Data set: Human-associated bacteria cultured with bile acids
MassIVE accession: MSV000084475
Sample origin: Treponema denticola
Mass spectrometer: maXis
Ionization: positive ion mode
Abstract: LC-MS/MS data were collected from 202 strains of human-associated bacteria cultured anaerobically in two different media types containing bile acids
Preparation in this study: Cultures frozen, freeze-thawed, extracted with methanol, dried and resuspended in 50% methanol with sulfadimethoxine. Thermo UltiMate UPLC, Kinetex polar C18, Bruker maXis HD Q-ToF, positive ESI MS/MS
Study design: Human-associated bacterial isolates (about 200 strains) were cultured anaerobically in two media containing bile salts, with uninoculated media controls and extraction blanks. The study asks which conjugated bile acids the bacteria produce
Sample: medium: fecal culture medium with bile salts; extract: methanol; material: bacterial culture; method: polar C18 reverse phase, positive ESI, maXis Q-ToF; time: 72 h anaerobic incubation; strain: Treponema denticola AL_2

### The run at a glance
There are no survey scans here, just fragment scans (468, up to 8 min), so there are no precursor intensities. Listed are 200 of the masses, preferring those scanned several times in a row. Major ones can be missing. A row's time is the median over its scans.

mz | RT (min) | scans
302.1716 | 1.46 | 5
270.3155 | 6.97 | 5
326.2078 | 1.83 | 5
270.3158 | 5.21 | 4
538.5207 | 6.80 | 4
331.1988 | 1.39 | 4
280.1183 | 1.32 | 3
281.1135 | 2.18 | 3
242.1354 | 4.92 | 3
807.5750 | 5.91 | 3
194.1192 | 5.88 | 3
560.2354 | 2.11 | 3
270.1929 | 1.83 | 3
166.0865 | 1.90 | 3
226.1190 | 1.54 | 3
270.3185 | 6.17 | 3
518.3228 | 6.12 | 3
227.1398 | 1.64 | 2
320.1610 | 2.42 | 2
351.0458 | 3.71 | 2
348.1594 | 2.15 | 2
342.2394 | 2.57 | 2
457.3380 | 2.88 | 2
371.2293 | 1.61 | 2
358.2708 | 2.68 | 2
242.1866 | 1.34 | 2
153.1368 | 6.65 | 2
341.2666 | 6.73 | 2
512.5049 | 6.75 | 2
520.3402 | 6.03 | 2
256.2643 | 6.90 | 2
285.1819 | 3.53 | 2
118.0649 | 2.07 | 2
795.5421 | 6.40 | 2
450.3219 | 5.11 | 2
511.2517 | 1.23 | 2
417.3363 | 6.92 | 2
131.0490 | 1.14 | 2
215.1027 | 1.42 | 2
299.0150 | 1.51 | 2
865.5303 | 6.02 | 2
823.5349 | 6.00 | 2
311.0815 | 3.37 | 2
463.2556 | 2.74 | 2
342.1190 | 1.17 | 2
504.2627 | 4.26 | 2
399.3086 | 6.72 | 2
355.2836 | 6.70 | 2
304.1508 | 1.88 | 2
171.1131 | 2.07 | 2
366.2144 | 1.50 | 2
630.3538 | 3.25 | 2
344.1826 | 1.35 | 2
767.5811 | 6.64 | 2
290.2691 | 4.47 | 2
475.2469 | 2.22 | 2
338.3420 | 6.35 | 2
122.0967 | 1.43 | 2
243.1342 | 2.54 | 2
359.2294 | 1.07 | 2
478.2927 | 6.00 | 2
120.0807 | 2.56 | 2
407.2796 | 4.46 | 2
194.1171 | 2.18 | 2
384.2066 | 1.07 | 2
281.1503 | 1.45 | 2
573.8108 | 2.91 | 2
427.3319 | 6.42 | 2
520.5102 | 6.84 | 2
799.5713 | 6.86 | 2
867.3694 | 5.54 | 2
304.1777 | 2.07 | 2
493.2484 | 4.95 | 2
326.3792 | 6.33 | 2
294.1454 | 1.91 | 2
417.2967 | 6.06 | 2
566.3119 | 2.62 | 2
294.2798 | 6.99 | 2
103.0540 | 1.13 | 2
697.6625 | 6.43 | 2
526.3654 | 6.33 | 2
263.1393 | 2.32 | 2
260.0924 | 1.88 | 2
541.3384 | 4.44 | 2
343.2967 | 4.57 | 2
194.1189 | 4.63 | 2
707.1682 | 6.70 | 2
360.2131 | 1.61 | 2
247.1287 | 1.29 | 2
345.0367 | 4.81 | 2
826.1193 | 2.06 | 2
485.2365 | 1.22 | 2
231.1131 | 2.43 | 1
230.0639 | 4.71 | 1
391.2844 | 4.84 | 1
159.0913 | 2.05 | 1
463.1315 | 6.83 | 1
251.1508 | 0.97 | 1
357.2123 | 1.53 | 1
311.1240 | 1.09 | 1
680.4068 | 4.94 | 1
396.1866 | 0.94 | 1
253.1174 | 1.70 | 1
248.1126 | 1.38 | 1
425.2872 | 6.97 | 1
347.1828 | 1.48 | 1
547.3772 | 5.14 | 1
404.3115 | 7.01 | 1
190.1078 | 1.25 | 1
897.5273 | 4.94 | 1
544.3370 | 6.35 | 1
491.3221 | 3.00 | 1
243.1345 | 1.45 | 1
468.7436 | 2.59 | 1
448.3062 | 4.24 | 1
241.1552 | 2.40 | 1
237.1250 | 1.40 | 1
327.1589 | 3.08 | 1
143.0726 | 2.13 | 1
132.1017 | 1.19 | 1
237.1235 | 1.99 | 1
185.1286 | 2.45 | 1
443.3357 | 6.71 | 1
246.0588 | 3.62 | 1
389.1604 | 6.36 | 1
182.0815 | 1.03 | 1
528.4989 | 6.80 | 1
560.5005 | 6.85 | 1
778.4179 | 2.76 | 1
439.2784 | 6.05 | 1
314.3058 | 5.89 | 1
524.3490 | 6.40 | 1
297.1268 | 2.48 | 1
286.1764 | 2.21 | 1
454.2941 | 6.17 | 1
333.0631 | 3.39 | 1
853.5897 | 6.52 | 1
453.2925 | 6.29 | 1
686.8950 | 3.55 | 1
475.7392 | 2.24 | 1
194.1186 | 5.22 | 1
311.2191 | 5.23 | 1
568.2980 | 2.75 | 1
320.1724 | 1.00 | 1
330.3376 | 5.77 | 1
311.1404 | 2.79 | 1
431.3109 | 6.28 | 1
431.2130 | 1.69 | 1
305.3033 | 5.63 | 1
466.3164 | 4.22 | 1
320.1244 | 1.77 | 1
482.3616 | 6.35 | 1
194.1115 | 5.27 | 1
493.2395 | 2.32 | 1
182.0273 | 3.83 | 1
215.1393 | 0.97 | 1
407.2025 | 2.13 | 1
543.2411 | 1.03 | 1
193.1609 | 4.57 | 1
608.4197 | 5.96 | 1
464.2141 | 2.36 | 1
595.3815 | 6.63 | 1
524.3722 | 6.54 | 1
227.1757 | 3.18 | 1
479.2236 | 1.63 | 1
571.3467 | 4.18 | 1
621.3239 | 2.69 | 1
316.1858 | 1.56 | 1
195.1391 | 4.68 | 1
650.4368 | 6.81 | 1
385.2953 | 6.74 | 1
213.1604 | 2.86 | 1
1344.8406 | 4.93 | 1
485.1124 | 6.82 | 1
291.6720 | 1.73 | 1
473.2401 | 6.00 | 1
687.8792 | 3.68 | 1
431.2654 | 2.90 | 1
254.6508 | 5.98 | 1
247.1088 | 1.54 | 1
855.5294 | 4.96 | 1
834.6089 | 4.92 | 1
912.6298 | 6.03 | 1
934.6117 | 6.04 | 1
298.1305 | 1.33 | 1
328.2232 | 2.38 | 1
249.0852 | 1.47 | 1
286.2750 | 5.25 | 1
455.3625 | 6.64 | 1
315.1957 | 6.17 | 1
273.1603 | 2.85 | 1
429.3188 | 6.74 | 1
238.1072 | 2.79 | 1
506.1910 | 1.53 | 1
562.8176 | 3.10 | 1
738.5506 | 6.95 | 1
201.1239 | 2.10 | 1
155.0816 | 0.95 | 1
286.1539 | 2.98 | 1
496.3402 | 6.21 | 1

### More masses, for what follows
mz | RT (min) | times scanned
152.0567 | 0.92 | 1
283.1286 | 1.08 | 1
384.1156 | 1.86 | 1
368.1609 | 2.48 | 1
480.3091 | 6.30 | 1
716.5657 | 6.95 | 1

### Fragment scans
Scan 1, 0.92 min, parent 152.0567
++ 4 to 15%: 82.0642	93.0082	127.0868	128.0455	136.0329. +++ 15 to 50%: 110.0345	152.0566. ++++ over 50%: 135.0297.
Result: The precursor loses H3N (ammonia) to 135.0297. [M+H]+, C5H5N5O, N=c1nc(O)c2nc[nH]c2[nH]1, guanine [level 2]. (Organoheterocyclic compounds / Imidazopyrimidines)

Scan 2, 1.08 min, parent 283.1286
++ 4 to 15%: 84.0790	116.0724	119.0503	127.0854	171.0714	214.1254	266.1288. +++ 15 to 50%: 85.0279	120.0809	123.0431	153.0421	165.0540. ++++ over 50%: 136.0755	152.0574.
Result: Assigned ions: 165.0540 C9H9O3+, 136.0755 C8H10NO+, 120.0809 C8H10N+. [M+H]+ of C13H18N2O5; a weak lead is Thr-Tyr, CC(O)C(N)C(=O)NC(Cc1ccc(O)cc1)C(=O)O or something close to it. Class: Carboxylic acids and derivatives.
Ranked candidates for C13H18N2O5 [M+H]+:
- Thr-Tyr, CC(O)C(N)C(=O)NC(Cc1ccc(O)cc1)C(=O)O (0.40)
- none of these (0.60)

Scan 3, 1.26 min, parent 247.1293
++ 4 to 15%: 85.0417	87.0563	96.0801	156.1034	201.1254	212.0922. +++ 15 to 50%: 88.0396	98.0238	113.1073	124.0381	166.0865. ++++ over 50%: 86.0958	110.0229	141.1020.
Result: Characteristic ions: 86.0958 leucine/isoleucine immonium. [M+H]+ of C10H18N2O5. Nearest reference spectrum aspartylleucine, CC(C)CC(NC(=O)C(N)CC(=O)O)C(=O)O; the fit is partial, so an isomer is as likely. Class: Organic acids and derivatives / Carboxylic acids and derivatives.

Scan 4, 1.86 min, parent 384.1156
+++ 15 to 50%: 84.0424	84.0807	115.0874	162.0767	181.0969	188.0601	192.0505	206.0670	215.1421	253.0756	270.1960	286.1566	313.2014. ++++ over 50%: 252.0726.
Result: Precursor loses C5H8O4 to 252.0726. Assigned product ions: 252.0726 C9H10N5O4+, 206.0670 C8H8N5O2+, 181.0969 C9H13N2O2+, 84.0807 C5H10N+. [M+H]+ of C14H17N5O8; best candidate, uncertain: S-N6-succinyladenosine, O=C(O)CC(Nc1ncnc2c1ncn2C1OC(CO)C(O)C1O)C(=O)O. Class: Purine nucleosides.
Ranked candidates for C14H17N5O8 [M+H]+:
- S-N6-succinyladenosine, O=C(O)CC(Nc1ncnc2c1ncn2C1OC(CO)C(O)C1O)C(=O)O (0.51)
- O=C(O)CN(CC(=O)O)c1ncnc2c1ncn2C1OC(CO)C(O)C1O (0.03)
- none of these (0.46)

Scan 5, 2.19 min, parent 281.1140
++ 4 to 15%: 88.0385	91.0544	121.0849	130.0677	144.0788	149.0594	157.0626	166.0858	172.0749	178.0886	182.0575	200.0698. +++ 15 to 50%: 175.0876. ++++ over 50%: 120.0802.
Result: Characteristic ions: 120.0802 phenylalanine immonium, 91.0544 benzyl/tropylium. Level 3: C13H16N2O5 | [M+H]+ | Asp-Phe or isomer | NC(CC(=O)O)C(O)=NC(Cc1ccccc1)C(=O)O. (Organic acids and derivatives > Carboxylic acids and derivatives)

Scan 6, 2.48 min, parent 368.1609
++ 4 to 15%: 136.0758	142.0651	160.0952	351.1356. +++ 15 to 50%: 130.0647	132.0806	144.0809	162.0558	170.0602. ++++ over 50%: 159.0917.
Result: Fragment formulas: 159.0917 C10H11N2+, 144.0809 C10H10N+, 132.0806 C9H10N+, 130.0647 C9H8N+. [M+H]+ of C20H21N3O4; a weak lead is Tryptophyltyrosine, NC(Cc1c[nH]c2ccccc12)C(=O)NC(Cc1ccc(O)cc1)C(=O)O or something close to it. Class: Carboxylic acids and derivatives.

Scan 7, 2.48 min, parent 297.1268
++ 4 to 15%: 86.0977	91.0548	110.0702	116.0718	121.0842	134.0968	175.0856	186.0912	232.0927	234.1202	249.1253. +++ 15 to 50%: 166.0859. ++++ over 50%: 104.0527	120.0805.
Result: Fragment formulas: 166.0859 C9H12NO2+, 120.0805 C8H10N+, 104.0527 C4H10NS+. [M+H]+ of C14H20N2O3S; probably H-Met-Phe-OH, CSCCC(N)C(=O)NC(Cc1ccccc1)C(=O)O or a near isomer. Class: Carboxylic acids and derivatives.
Ranked candidates for C14H20N2O3S [M+H]+:
- H-Met-Phe-OH, CSCCC(N)C(=O)NC(Cc1ccccc1)C(=O)O (0.47)
- none of these (0.53)

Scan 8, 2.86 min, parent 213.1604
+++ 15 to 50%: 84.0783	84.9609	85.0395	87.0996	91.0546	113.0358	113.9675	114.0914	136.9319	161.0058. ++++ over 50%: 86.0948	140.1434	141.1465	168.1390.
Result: Precursor loses CH3NO to 168.1390. Assigned product ions: 140.1434 C9H18N+, 114.0914 C6H12NO+, 91.0546 C7H7+, 85.0395 C3H5N2O+. [M+H]+ of C11H20N2O2; best candidate, uncertain: Brivaracetam, CCCC1CC(=O)N(C(CC)C(N)=O)C1. Much of the strong signal is not assigned to this ion.

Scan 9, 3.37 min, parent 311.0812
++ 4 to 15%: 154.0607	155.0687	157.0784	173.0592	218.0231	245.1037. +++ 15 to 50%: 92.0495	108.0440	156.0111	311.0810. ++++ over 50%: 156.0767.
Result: Peaks explained: 245.1037 C12H13N4O2+, 218.0231 C6H8N3O4S+, 156.0767 C6H10N3O2+, 156.0111 C6H6NO2S+, 108.0440 C6H6NO+, 92.0495 C6H6N+. Likely Sulfadimethoxine, COc1cc(NS(=O)(=O)c2ccc(N)cc2)nc(OC)n1 (C12H14N4O4S, [M+H]+). Class: Benzene and substituted derivatives.
Ranked candidates for C12H14N4O4S [M+H]+:
- Sulfadimethoxine, COc1cc(NS(=O)(=O)c2ccc(N)cc2)nc(OC)n1 (0.79)
- sulphamoprine, COc1cc(OC)nc(NS(=O)(=O)c2ccc(N)cc2)n1 (0.09)
- Sulfadoxine, COc1ncnc(NS(=O)(=O)c2ccc(N)cc2)c1OC (0.05)
- none of these (0.07)

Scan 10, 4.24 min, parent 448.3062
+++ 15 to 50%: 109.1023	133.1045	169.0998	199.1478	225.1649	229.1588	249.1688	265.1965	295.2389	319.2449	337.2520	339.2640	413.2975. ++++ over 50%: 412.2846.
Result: Precursor loses 2 H2O to 412.2846. [M+H-H2O]+ of C26H43NO6; probably glycocholic acid, CC(CCC(=O)NCC(=O)O)C1CCC2C3C(O)CC4CC(O)CCC4(C)C3CC(O)C12C or a near isomer.

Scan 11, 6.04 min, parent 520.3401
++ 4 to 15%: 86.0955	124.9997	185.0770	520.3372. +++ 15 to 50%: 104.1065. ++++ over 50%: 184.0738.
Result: Fragment formulas: 184.0738 C5H15NO4P+, 124.9997 C2H6O4P+, 104.1065 C5H14NO+, 86.0955 C5H12N+. Level 3: LPC 18:2 | C26H50NO7P | [M+H]+. The chain is known only by its carbons and double bonds.

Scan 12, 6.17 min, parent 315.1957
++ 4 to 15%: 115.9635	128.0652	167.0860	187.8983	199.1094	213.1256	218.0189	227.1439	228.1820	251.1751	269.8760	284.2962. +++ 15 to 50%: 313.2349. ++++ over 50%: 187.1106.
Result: Peaks explained: 227.1439 C16H19O+, 187.1106 C13H15O+, 167.0860 C13H11+. [M+H]+ of C20H26O3; a weak lead is CC(C)c1ccc2c(c1)C(=O)CC1C(C)(C(=O)O)CCCC21C or something close to it. Class: Prenol lipids.
Ranked candidates for C20H26O3 [M+H]+:
- CC(C)c1ccc2c(c1)C(=O)CC1C(C)(C(=O)O)CCCC21C (0.45)
- CCc1c(C)ccc2c1C(=O)CC1C(C)(C(=O)O)CCCC21C (0.03)
- none of these (0.52)

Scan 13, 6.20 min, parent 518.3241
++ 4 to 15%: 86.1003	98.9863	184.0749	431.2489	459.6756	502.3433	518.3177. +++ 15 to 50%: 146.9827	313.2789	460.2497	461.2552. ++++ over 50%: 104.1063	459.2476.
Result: Precursor loses C3H9N to 459.2476. Likely the lipid LPC 16:0 (C24H50NO7P, [M+Na]+). This scan alone may not settle the call.

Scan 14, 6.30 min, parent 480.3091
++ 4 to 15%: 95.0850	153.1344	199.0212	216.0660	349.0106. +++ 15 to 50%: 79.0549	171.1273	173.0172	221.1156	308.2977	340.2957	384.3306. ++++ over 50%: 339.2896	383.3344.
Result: Fragment formulas: 339.2896 C21H39O3+, 221.1156 C13H17O3+, 95.0850 C7H11+, 79.0549 C6H7+. [M+H]+ of LPE 18:1, C23H46NO7P (rule-based lipid annotation). Double-bond position and branching are not determined.

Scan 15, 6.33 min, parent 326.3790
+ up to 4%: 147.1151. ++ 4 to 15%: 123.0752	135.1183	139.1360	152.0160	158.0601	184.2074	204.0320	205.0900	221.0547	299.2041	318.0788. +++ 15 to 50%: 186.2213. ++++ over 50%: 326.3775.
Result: [M]+ of C22H48N; a weak lead is Didecyl-dimethylammonium, CCCCCCCCCC[N+](C)(C)CCCCCCCCCC or something close to it.

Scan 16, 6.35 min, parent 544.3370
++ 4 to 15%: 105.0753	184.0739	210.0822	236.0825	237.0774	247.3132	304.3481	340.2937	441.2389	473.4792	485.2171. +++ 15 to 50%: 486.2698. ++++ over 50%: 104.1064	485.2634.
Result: Precursor loses C3H9N to 485.2634. Fragments: 485.2634 C23H43NaO7P+, 104.1064 C5H14NO+. A weak lead: LPC 18:1, C26H52NO7P, [M+Na]+.

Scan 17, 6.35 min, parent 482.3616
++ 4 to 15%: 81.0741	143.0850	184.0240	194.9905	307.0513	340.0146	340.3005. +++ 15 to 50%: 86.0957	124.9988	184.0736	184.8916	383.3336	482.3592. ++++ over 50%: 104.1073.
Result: Likely the lipid LPC O-16:0 (C24H52NO6P, [M+H]+). This scan alone may not settle the call.

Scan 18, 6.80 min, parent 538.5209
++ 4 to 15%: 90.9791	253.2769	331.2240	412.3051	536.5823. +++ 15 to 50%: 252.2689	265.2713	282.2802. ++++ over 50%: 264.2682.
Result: Assigned ions: 282.2802 C18H36NO+, 264.2682 C18H34N+. Lipid: Cer 18:1;O2/16:0 (C34H67NO3, [M+H]+). Double-bond positions are not determined.

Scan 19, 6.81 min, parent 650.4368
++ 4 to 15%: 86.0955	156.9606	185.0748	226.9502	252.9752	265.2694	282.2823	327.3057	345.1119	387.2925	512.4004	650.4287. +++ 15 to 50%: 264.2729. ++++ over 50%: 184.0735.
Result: Fragment formulas: 184.0735 C5H15NO4P+, 86.0955 C5H12N+. A weak lead: PC 25:1;O, C33H64NO9P, [M+H]+.

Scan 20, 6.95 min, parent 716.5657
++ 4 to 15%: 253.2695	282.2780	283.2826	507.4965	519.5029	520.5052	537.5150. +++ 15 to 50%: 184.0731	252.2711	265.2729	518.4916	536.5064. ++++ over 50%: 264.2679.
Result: A weak lead: HexCer 34:1;O3, C40H77NO9, [M+H]+. This scan alone may not settle the call.

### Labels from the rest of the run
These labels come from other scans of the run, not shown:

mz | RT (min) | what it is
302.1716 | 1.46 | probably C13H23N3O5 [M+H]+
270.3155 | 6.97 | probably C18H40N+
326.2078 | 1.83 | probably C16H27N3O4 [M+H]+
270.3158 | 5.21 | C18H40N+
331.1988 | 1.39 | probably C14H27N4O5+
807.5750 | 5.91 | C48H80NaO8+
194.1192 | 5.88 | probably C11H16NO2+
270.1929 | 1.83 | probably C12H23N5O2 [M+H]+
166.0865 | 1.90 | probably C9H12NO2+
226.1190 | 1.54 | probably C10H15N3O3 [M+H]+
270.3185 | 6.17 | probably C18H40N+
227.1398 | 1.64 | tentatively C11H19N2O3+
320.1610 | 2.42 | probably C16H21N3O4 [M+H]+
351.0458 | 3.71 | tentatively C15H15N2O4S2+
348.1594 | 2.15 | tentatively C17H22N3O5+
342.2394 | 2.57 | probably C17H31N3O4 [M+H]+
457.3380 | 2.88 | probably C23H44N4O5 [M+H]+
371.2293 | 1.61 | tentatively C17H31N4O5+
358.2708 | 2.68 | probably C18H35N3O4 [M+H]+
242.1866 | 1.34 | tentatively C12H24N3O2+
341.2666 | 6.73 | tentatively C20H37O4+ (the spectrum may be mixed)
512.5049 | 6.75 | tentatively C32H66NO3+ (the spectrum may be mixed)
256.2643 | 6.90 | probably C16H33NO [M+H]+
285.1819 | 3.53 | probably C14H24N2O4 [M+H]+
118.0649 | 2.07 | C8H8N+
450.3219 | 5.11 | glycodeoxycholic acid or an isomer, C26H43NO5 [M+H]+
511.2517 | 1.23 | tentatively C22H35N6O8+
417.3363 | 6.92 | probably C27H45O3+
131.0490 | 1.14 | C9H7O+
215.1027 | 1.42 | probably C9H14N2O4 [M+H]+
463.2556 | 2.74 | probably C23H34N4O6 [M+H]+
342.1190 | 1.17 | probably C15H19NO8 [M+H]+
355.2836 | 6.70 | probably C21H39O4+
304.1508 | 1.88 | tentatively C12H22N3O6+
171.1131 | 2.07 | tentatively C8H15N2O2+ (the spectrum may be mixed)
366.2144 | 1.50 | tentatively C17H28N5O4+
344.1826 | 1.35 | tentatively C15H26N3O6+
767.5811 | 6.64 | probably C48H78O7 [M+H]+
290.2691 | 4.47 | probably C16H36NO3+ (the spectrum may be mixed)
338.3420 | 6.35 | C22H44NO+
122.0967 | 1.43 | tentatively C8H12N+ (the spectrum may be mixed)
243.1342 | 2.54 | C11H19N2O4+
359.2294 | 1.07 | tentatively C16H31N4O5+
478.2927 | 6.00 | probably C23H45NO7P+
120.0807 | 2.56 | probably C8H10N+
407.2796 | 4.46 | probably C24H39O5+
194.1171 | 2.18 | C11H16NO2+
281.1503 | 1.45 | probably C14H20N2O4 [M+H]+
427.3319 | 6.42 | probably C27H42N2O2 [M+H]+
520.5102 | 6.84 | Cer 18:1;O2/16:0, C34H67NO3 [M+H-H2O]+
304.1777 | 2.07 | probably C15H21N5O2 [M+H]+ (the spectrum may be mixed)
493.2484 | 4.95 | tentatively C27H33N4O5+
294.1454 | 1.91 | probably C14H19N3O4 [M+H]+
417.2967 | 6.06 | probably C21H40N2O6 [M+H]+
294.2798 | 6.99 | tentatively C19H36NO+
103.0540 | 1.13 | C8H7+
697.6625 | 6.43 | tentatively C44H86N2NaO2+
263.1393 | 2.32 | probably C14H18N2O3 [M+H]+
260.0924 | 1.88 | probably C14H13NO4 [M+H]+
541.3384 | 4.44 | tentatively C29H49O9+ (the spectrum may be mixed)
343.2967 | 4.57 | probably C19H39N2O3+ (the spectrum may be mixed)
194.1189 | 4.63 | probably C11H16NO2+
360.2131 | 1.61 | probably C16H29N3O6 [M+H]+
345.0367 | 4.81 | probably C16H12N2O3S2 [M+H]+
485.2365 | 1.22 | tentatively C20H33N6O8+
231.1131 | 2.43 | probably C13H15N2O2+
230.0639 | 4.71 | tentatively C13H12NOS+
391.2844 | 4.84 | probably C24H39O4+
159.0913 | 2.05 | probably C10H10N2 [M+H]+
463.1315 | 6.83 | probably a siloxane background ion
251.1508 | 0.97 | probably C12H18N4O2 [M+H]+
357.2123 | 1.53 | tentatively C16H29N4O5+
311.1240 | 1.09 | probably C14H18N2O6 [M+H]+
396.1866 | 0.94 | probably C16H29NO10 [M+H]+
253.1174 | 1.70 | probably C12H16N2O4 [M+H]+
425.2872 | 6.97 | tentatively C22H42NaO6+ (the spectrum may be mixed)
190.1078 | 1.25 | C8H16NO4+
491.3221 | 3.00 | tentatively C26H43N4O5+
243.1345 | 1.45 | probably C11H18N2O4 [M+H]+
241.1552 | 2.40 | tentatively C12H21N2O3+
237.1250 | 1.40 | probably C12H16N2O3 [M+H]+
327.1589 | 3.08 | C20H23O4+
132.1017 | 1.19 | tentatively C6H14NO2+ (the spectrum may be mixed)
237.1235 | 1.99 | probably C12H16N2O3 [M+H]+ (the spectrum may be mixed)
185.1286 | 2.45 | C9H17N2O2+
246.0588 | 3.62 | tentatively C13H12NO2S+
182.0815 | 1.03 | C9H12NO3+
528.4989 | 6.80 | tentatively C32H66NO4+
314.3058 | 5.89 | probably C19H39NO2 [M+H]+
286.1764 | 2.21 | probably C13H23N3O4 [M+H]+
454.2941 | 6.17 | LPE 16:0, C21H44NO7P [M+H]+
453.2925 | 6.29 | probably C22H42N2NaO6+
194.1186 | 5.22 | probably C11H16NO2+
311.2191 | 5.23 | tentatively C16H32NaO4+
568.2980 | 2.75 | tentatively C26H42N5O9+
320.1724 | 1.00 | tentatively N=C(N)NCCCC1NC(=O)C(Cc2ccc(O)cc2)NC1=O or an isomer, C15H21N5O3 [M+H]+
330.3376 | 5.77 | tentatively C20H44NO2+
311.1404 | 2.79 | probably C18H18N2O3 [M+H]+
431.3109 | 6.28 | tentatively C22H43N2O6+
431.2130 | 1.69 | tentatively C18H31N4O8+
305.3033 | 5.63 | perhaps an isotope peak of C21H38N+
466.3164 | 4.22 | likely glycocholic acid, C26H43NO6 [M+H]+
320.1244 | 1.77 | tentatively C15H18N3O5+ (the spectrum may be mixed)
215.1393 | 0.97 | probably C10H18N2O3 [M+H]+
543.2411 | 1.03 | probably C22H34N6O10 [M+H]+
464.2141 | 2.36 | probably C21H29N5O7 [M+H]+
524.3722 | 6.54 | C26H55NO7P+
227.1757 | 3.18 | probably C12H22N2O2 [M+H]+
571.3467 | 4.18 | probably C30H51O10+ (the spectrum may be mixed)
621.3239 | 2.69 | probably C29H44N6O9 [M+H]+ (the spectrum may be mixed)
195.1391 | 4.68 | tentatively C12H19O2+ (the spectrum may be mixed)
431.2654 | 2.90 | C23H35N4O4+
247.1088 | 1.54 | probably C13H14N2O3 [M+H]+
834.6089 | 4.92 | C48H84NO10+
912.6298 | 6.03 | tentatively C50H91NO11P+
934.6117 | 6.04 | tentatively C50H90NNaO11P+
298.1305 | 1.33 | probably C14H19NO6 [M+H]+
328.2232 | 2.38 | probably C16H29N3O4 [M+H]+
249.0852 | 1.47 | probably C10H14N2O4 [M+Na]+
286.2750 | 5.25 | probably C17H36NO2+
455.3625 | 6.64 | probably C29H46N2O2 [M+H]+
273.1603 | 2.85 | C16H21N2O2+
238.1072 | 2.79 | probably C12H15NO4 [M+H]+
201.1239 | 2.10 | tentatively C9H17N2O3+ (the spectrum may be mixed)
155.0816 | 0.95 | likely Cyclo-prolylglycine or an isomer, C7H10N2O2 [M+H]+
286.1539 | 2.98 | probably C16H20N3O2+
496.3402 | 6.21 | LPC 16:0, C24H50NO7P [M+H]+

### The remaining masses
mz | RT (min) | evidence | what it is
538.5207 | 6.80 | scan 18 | Cer 18:1;O2/16:0, C34H67NO3 [M+H]+
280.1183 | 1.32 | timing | probably [M+H-H2O]+ of the molecule that gives 298.1305 (C14H19NO6)
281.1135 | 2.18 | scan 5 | tentatively Asp-Phe or an isomer, C13H16N2O5 [M+H]+
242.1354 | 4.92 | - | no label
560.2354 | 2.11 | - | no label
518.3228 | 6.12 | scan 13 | likely LPC 16:0, C24H50NO7P [M+Na]+
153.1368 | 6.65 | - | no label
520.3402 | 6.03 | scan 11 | LPC 18:2, C26H50NO7P [M+H]+
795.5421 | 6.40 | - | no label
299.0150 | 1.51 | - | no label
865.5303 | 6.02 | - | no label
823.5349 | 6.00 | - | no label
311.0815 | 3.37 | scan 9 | likely Sulfadimethoxine, C12H14N4O4S [M+H]+, often an added standard
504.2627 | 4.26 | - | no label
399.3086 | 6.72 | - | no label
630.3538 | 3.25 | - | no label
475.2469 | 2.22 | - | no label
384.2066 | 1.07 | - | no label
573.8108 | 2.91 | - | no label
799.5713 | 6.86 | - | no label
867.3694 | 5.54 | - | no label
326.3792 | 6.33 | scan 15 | tentatively Didecyl-dimethylammonium or an isomer, C22H48N [M]+, usually a lab contaminant
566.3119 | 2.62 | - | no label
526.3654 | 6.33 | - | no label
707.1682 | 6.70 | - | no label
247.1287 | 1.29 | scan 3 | tentatively aspartylleucine or an isomer, C10H18N2O5 [M+H]+
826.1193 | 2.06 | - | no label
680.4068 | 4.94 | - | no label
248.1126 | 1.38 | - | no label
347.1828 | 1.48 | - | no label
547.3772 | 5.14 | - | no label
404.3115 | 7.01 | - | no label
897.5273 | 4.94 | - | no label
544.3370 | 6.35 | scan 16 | tentatively LPC 18:1, C26H52NO7P [M+Na]+
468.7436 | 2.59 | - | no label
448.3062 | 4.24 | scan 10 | likely glycocholic acid or an isomer, C26H43NO6 [M+H-H2O]+
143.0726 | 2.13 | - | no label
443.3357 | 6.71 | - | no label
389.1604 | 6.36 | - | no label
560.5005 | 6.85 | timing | probably [M+Na]+ of the molecule that gives 538.5207 (Cer 18:1;O2/16:0)
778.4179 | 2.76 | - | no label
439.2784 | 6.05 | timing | probably [M+Na]+ of the molecule that gives 417.2967 (C21H40N2O6)
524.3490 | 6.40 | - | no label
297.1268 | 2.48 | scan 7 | likely H-Met-Phe-OH or an isomer, C14H20N2O3S [M+H]+
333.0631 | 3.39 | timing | probably [M+Na]+ of the molecule that gives 311.0815 (likely Sulfadimethoxine), often an added standard
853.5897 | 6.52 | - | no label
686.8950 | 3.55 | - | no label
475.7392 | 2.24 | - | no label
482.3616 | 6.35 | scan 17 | likely LPC O-16:0, C24H52NO6P [M+H]+
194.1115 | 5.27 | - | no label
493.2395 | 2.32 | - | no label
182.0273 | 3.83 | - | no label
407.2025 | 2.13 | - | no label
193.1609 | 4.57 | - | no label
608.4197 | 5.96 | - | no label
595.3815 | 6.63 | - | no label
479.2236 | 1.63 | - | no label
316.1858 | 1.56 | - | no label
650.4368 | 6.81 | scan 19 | tentatively PC 25:1;O, C33H64NO9P [M+H]+
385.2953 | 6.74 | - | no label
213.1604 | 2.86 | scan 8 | tentatively Brivaracetam, C11H20N2O2 [M+H]+ (the spectrum may be mixed)
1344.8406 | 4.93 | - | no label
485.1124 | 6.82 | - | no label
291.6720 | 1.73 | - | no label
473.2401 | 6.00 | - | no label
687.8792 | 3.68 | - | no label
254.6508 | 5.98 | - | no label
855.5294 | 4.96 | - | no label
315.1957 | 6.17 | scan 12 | tentatively CC(C)c1ccc2c(c1)C(=O)CC1C(C)(C(=O)O)CCCC21C or an isomer, C20H26O3 [M+H]+
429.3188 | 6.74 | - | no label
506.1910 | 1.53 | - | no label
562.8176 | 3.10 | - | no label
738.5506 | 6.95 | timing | probably [M+Na]+ of the molecule that gives 716.5657 (tentatively HexCer 34:1;O3)
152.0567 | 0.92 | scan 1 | putatively guanine, C5H5N5O [M+H]+
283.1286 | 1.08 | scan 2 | tentatively Thr-Tyr or an isomer, C13H18N2O5 [M+H]+
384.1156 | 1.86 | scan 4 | tentatively S-N6-succinyladenosine, C14H17N5O8 [M+H]+
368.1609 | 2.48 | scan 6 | tentatively Tryptophyltyrosine or an isomer, C20H21N3O4 [M+H]+
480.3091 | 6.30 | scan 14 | LPE 18:1, C23H46NO7P [M+H]+
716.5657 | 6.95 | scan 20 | tentatively HexCer 34:1;O3, C40H77NO9 [M+H]+

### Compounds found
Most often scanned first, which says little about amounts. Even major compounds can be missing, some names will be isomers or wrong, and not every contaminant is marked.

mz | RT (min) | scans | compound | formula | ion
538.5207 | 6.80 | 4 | Cer 18:1;O2/16:0 | C34H67NO3 | [M+H]+
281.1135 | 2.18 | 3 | tentatively Asp-Phe or an isomer | C13H16N2O5 | [M+H]+
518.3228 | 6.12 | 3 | likely LPC 16:0 | C24H50NO7P | [M+Na]+
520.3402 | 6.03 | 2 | LPC 18:2 | C26H50NO7P | [M+H]+
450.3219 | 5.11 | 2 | glycodeoxycholic acid or an isomer | C26H43NO5 | [M+H]+
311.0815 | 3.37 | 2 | likely Sulfadimethoxine, often an added standard | C12H14N4O4S | [M+H]+
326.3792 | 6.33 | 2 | tentatively Didecyl-dimethylammonium or an isomer, usually a lab contaminant | C22H48N | [M]+
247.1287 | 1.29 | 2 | tentatively aspartylleucine or an isomer | C10H18N2O5 | [M+H]+
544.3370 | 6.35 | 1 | tentatively LPC 18:1 | C26H52NO7P | [M+Na]+
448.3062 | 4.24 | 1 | likely glycocholic acid or an isomer | C26H43NO6 | [M+H-H2O]+
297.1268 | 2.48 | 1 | likely H-Met-Phe-OH or an isomer | C14H20N2O3S | [M+H]+
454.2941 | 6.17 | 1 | LPE 16:0 | C21H44NO7P | [M+H]+
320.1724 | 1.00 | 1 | tentatively N=C(N)NCCCC1NC(=O)C(Cc2ccc(O)cc2)NC1=O or an isomer | C15H21N5O3 | [M+H]+
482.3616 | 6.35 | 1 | likely LPC O-16:0 | C24H52NO6P | [M+H]+
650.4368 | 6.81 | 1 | tentatively PC 25:1;O | C33H64NO9P | [M+H]+
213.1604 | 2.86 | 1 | tentatively Brivaracetam (the spectrum may be mixed) | C11H20N2O2 | [M+H]+
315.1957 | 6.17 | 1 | tentatively CC(C)c1ccc2c(c1)C(=O)CC1C(C)(C(=O)O)CCCC21C or an isomer | C20H26O3 | [M+H]+
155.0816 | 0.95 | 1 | likely Cyclo-prolylglycine or an isomer | C7H10N2O2 | [M+H]+
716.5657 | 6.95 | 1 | tentatively HexCer 34:1;O3 | C40H77NO9 | [M+H]+
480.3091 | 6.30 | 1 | LPE 18:1 | C23H46NO7P | [M+H]+
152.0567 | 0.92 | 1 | putatively guanine | C5H5N5O | [M+H]+
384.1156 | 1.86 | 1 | tentatively S-N6-succinyladenosine | C14H17N5O8 | [M+H]+
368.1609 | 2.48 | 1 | tentatively Tryptophyltyrosine or an isomer | C20H21N3O4 | [M+H]+
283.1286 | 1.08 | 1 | tentatively Thr-Tyr or an isomer | C13H18N2O5 | [M+H]+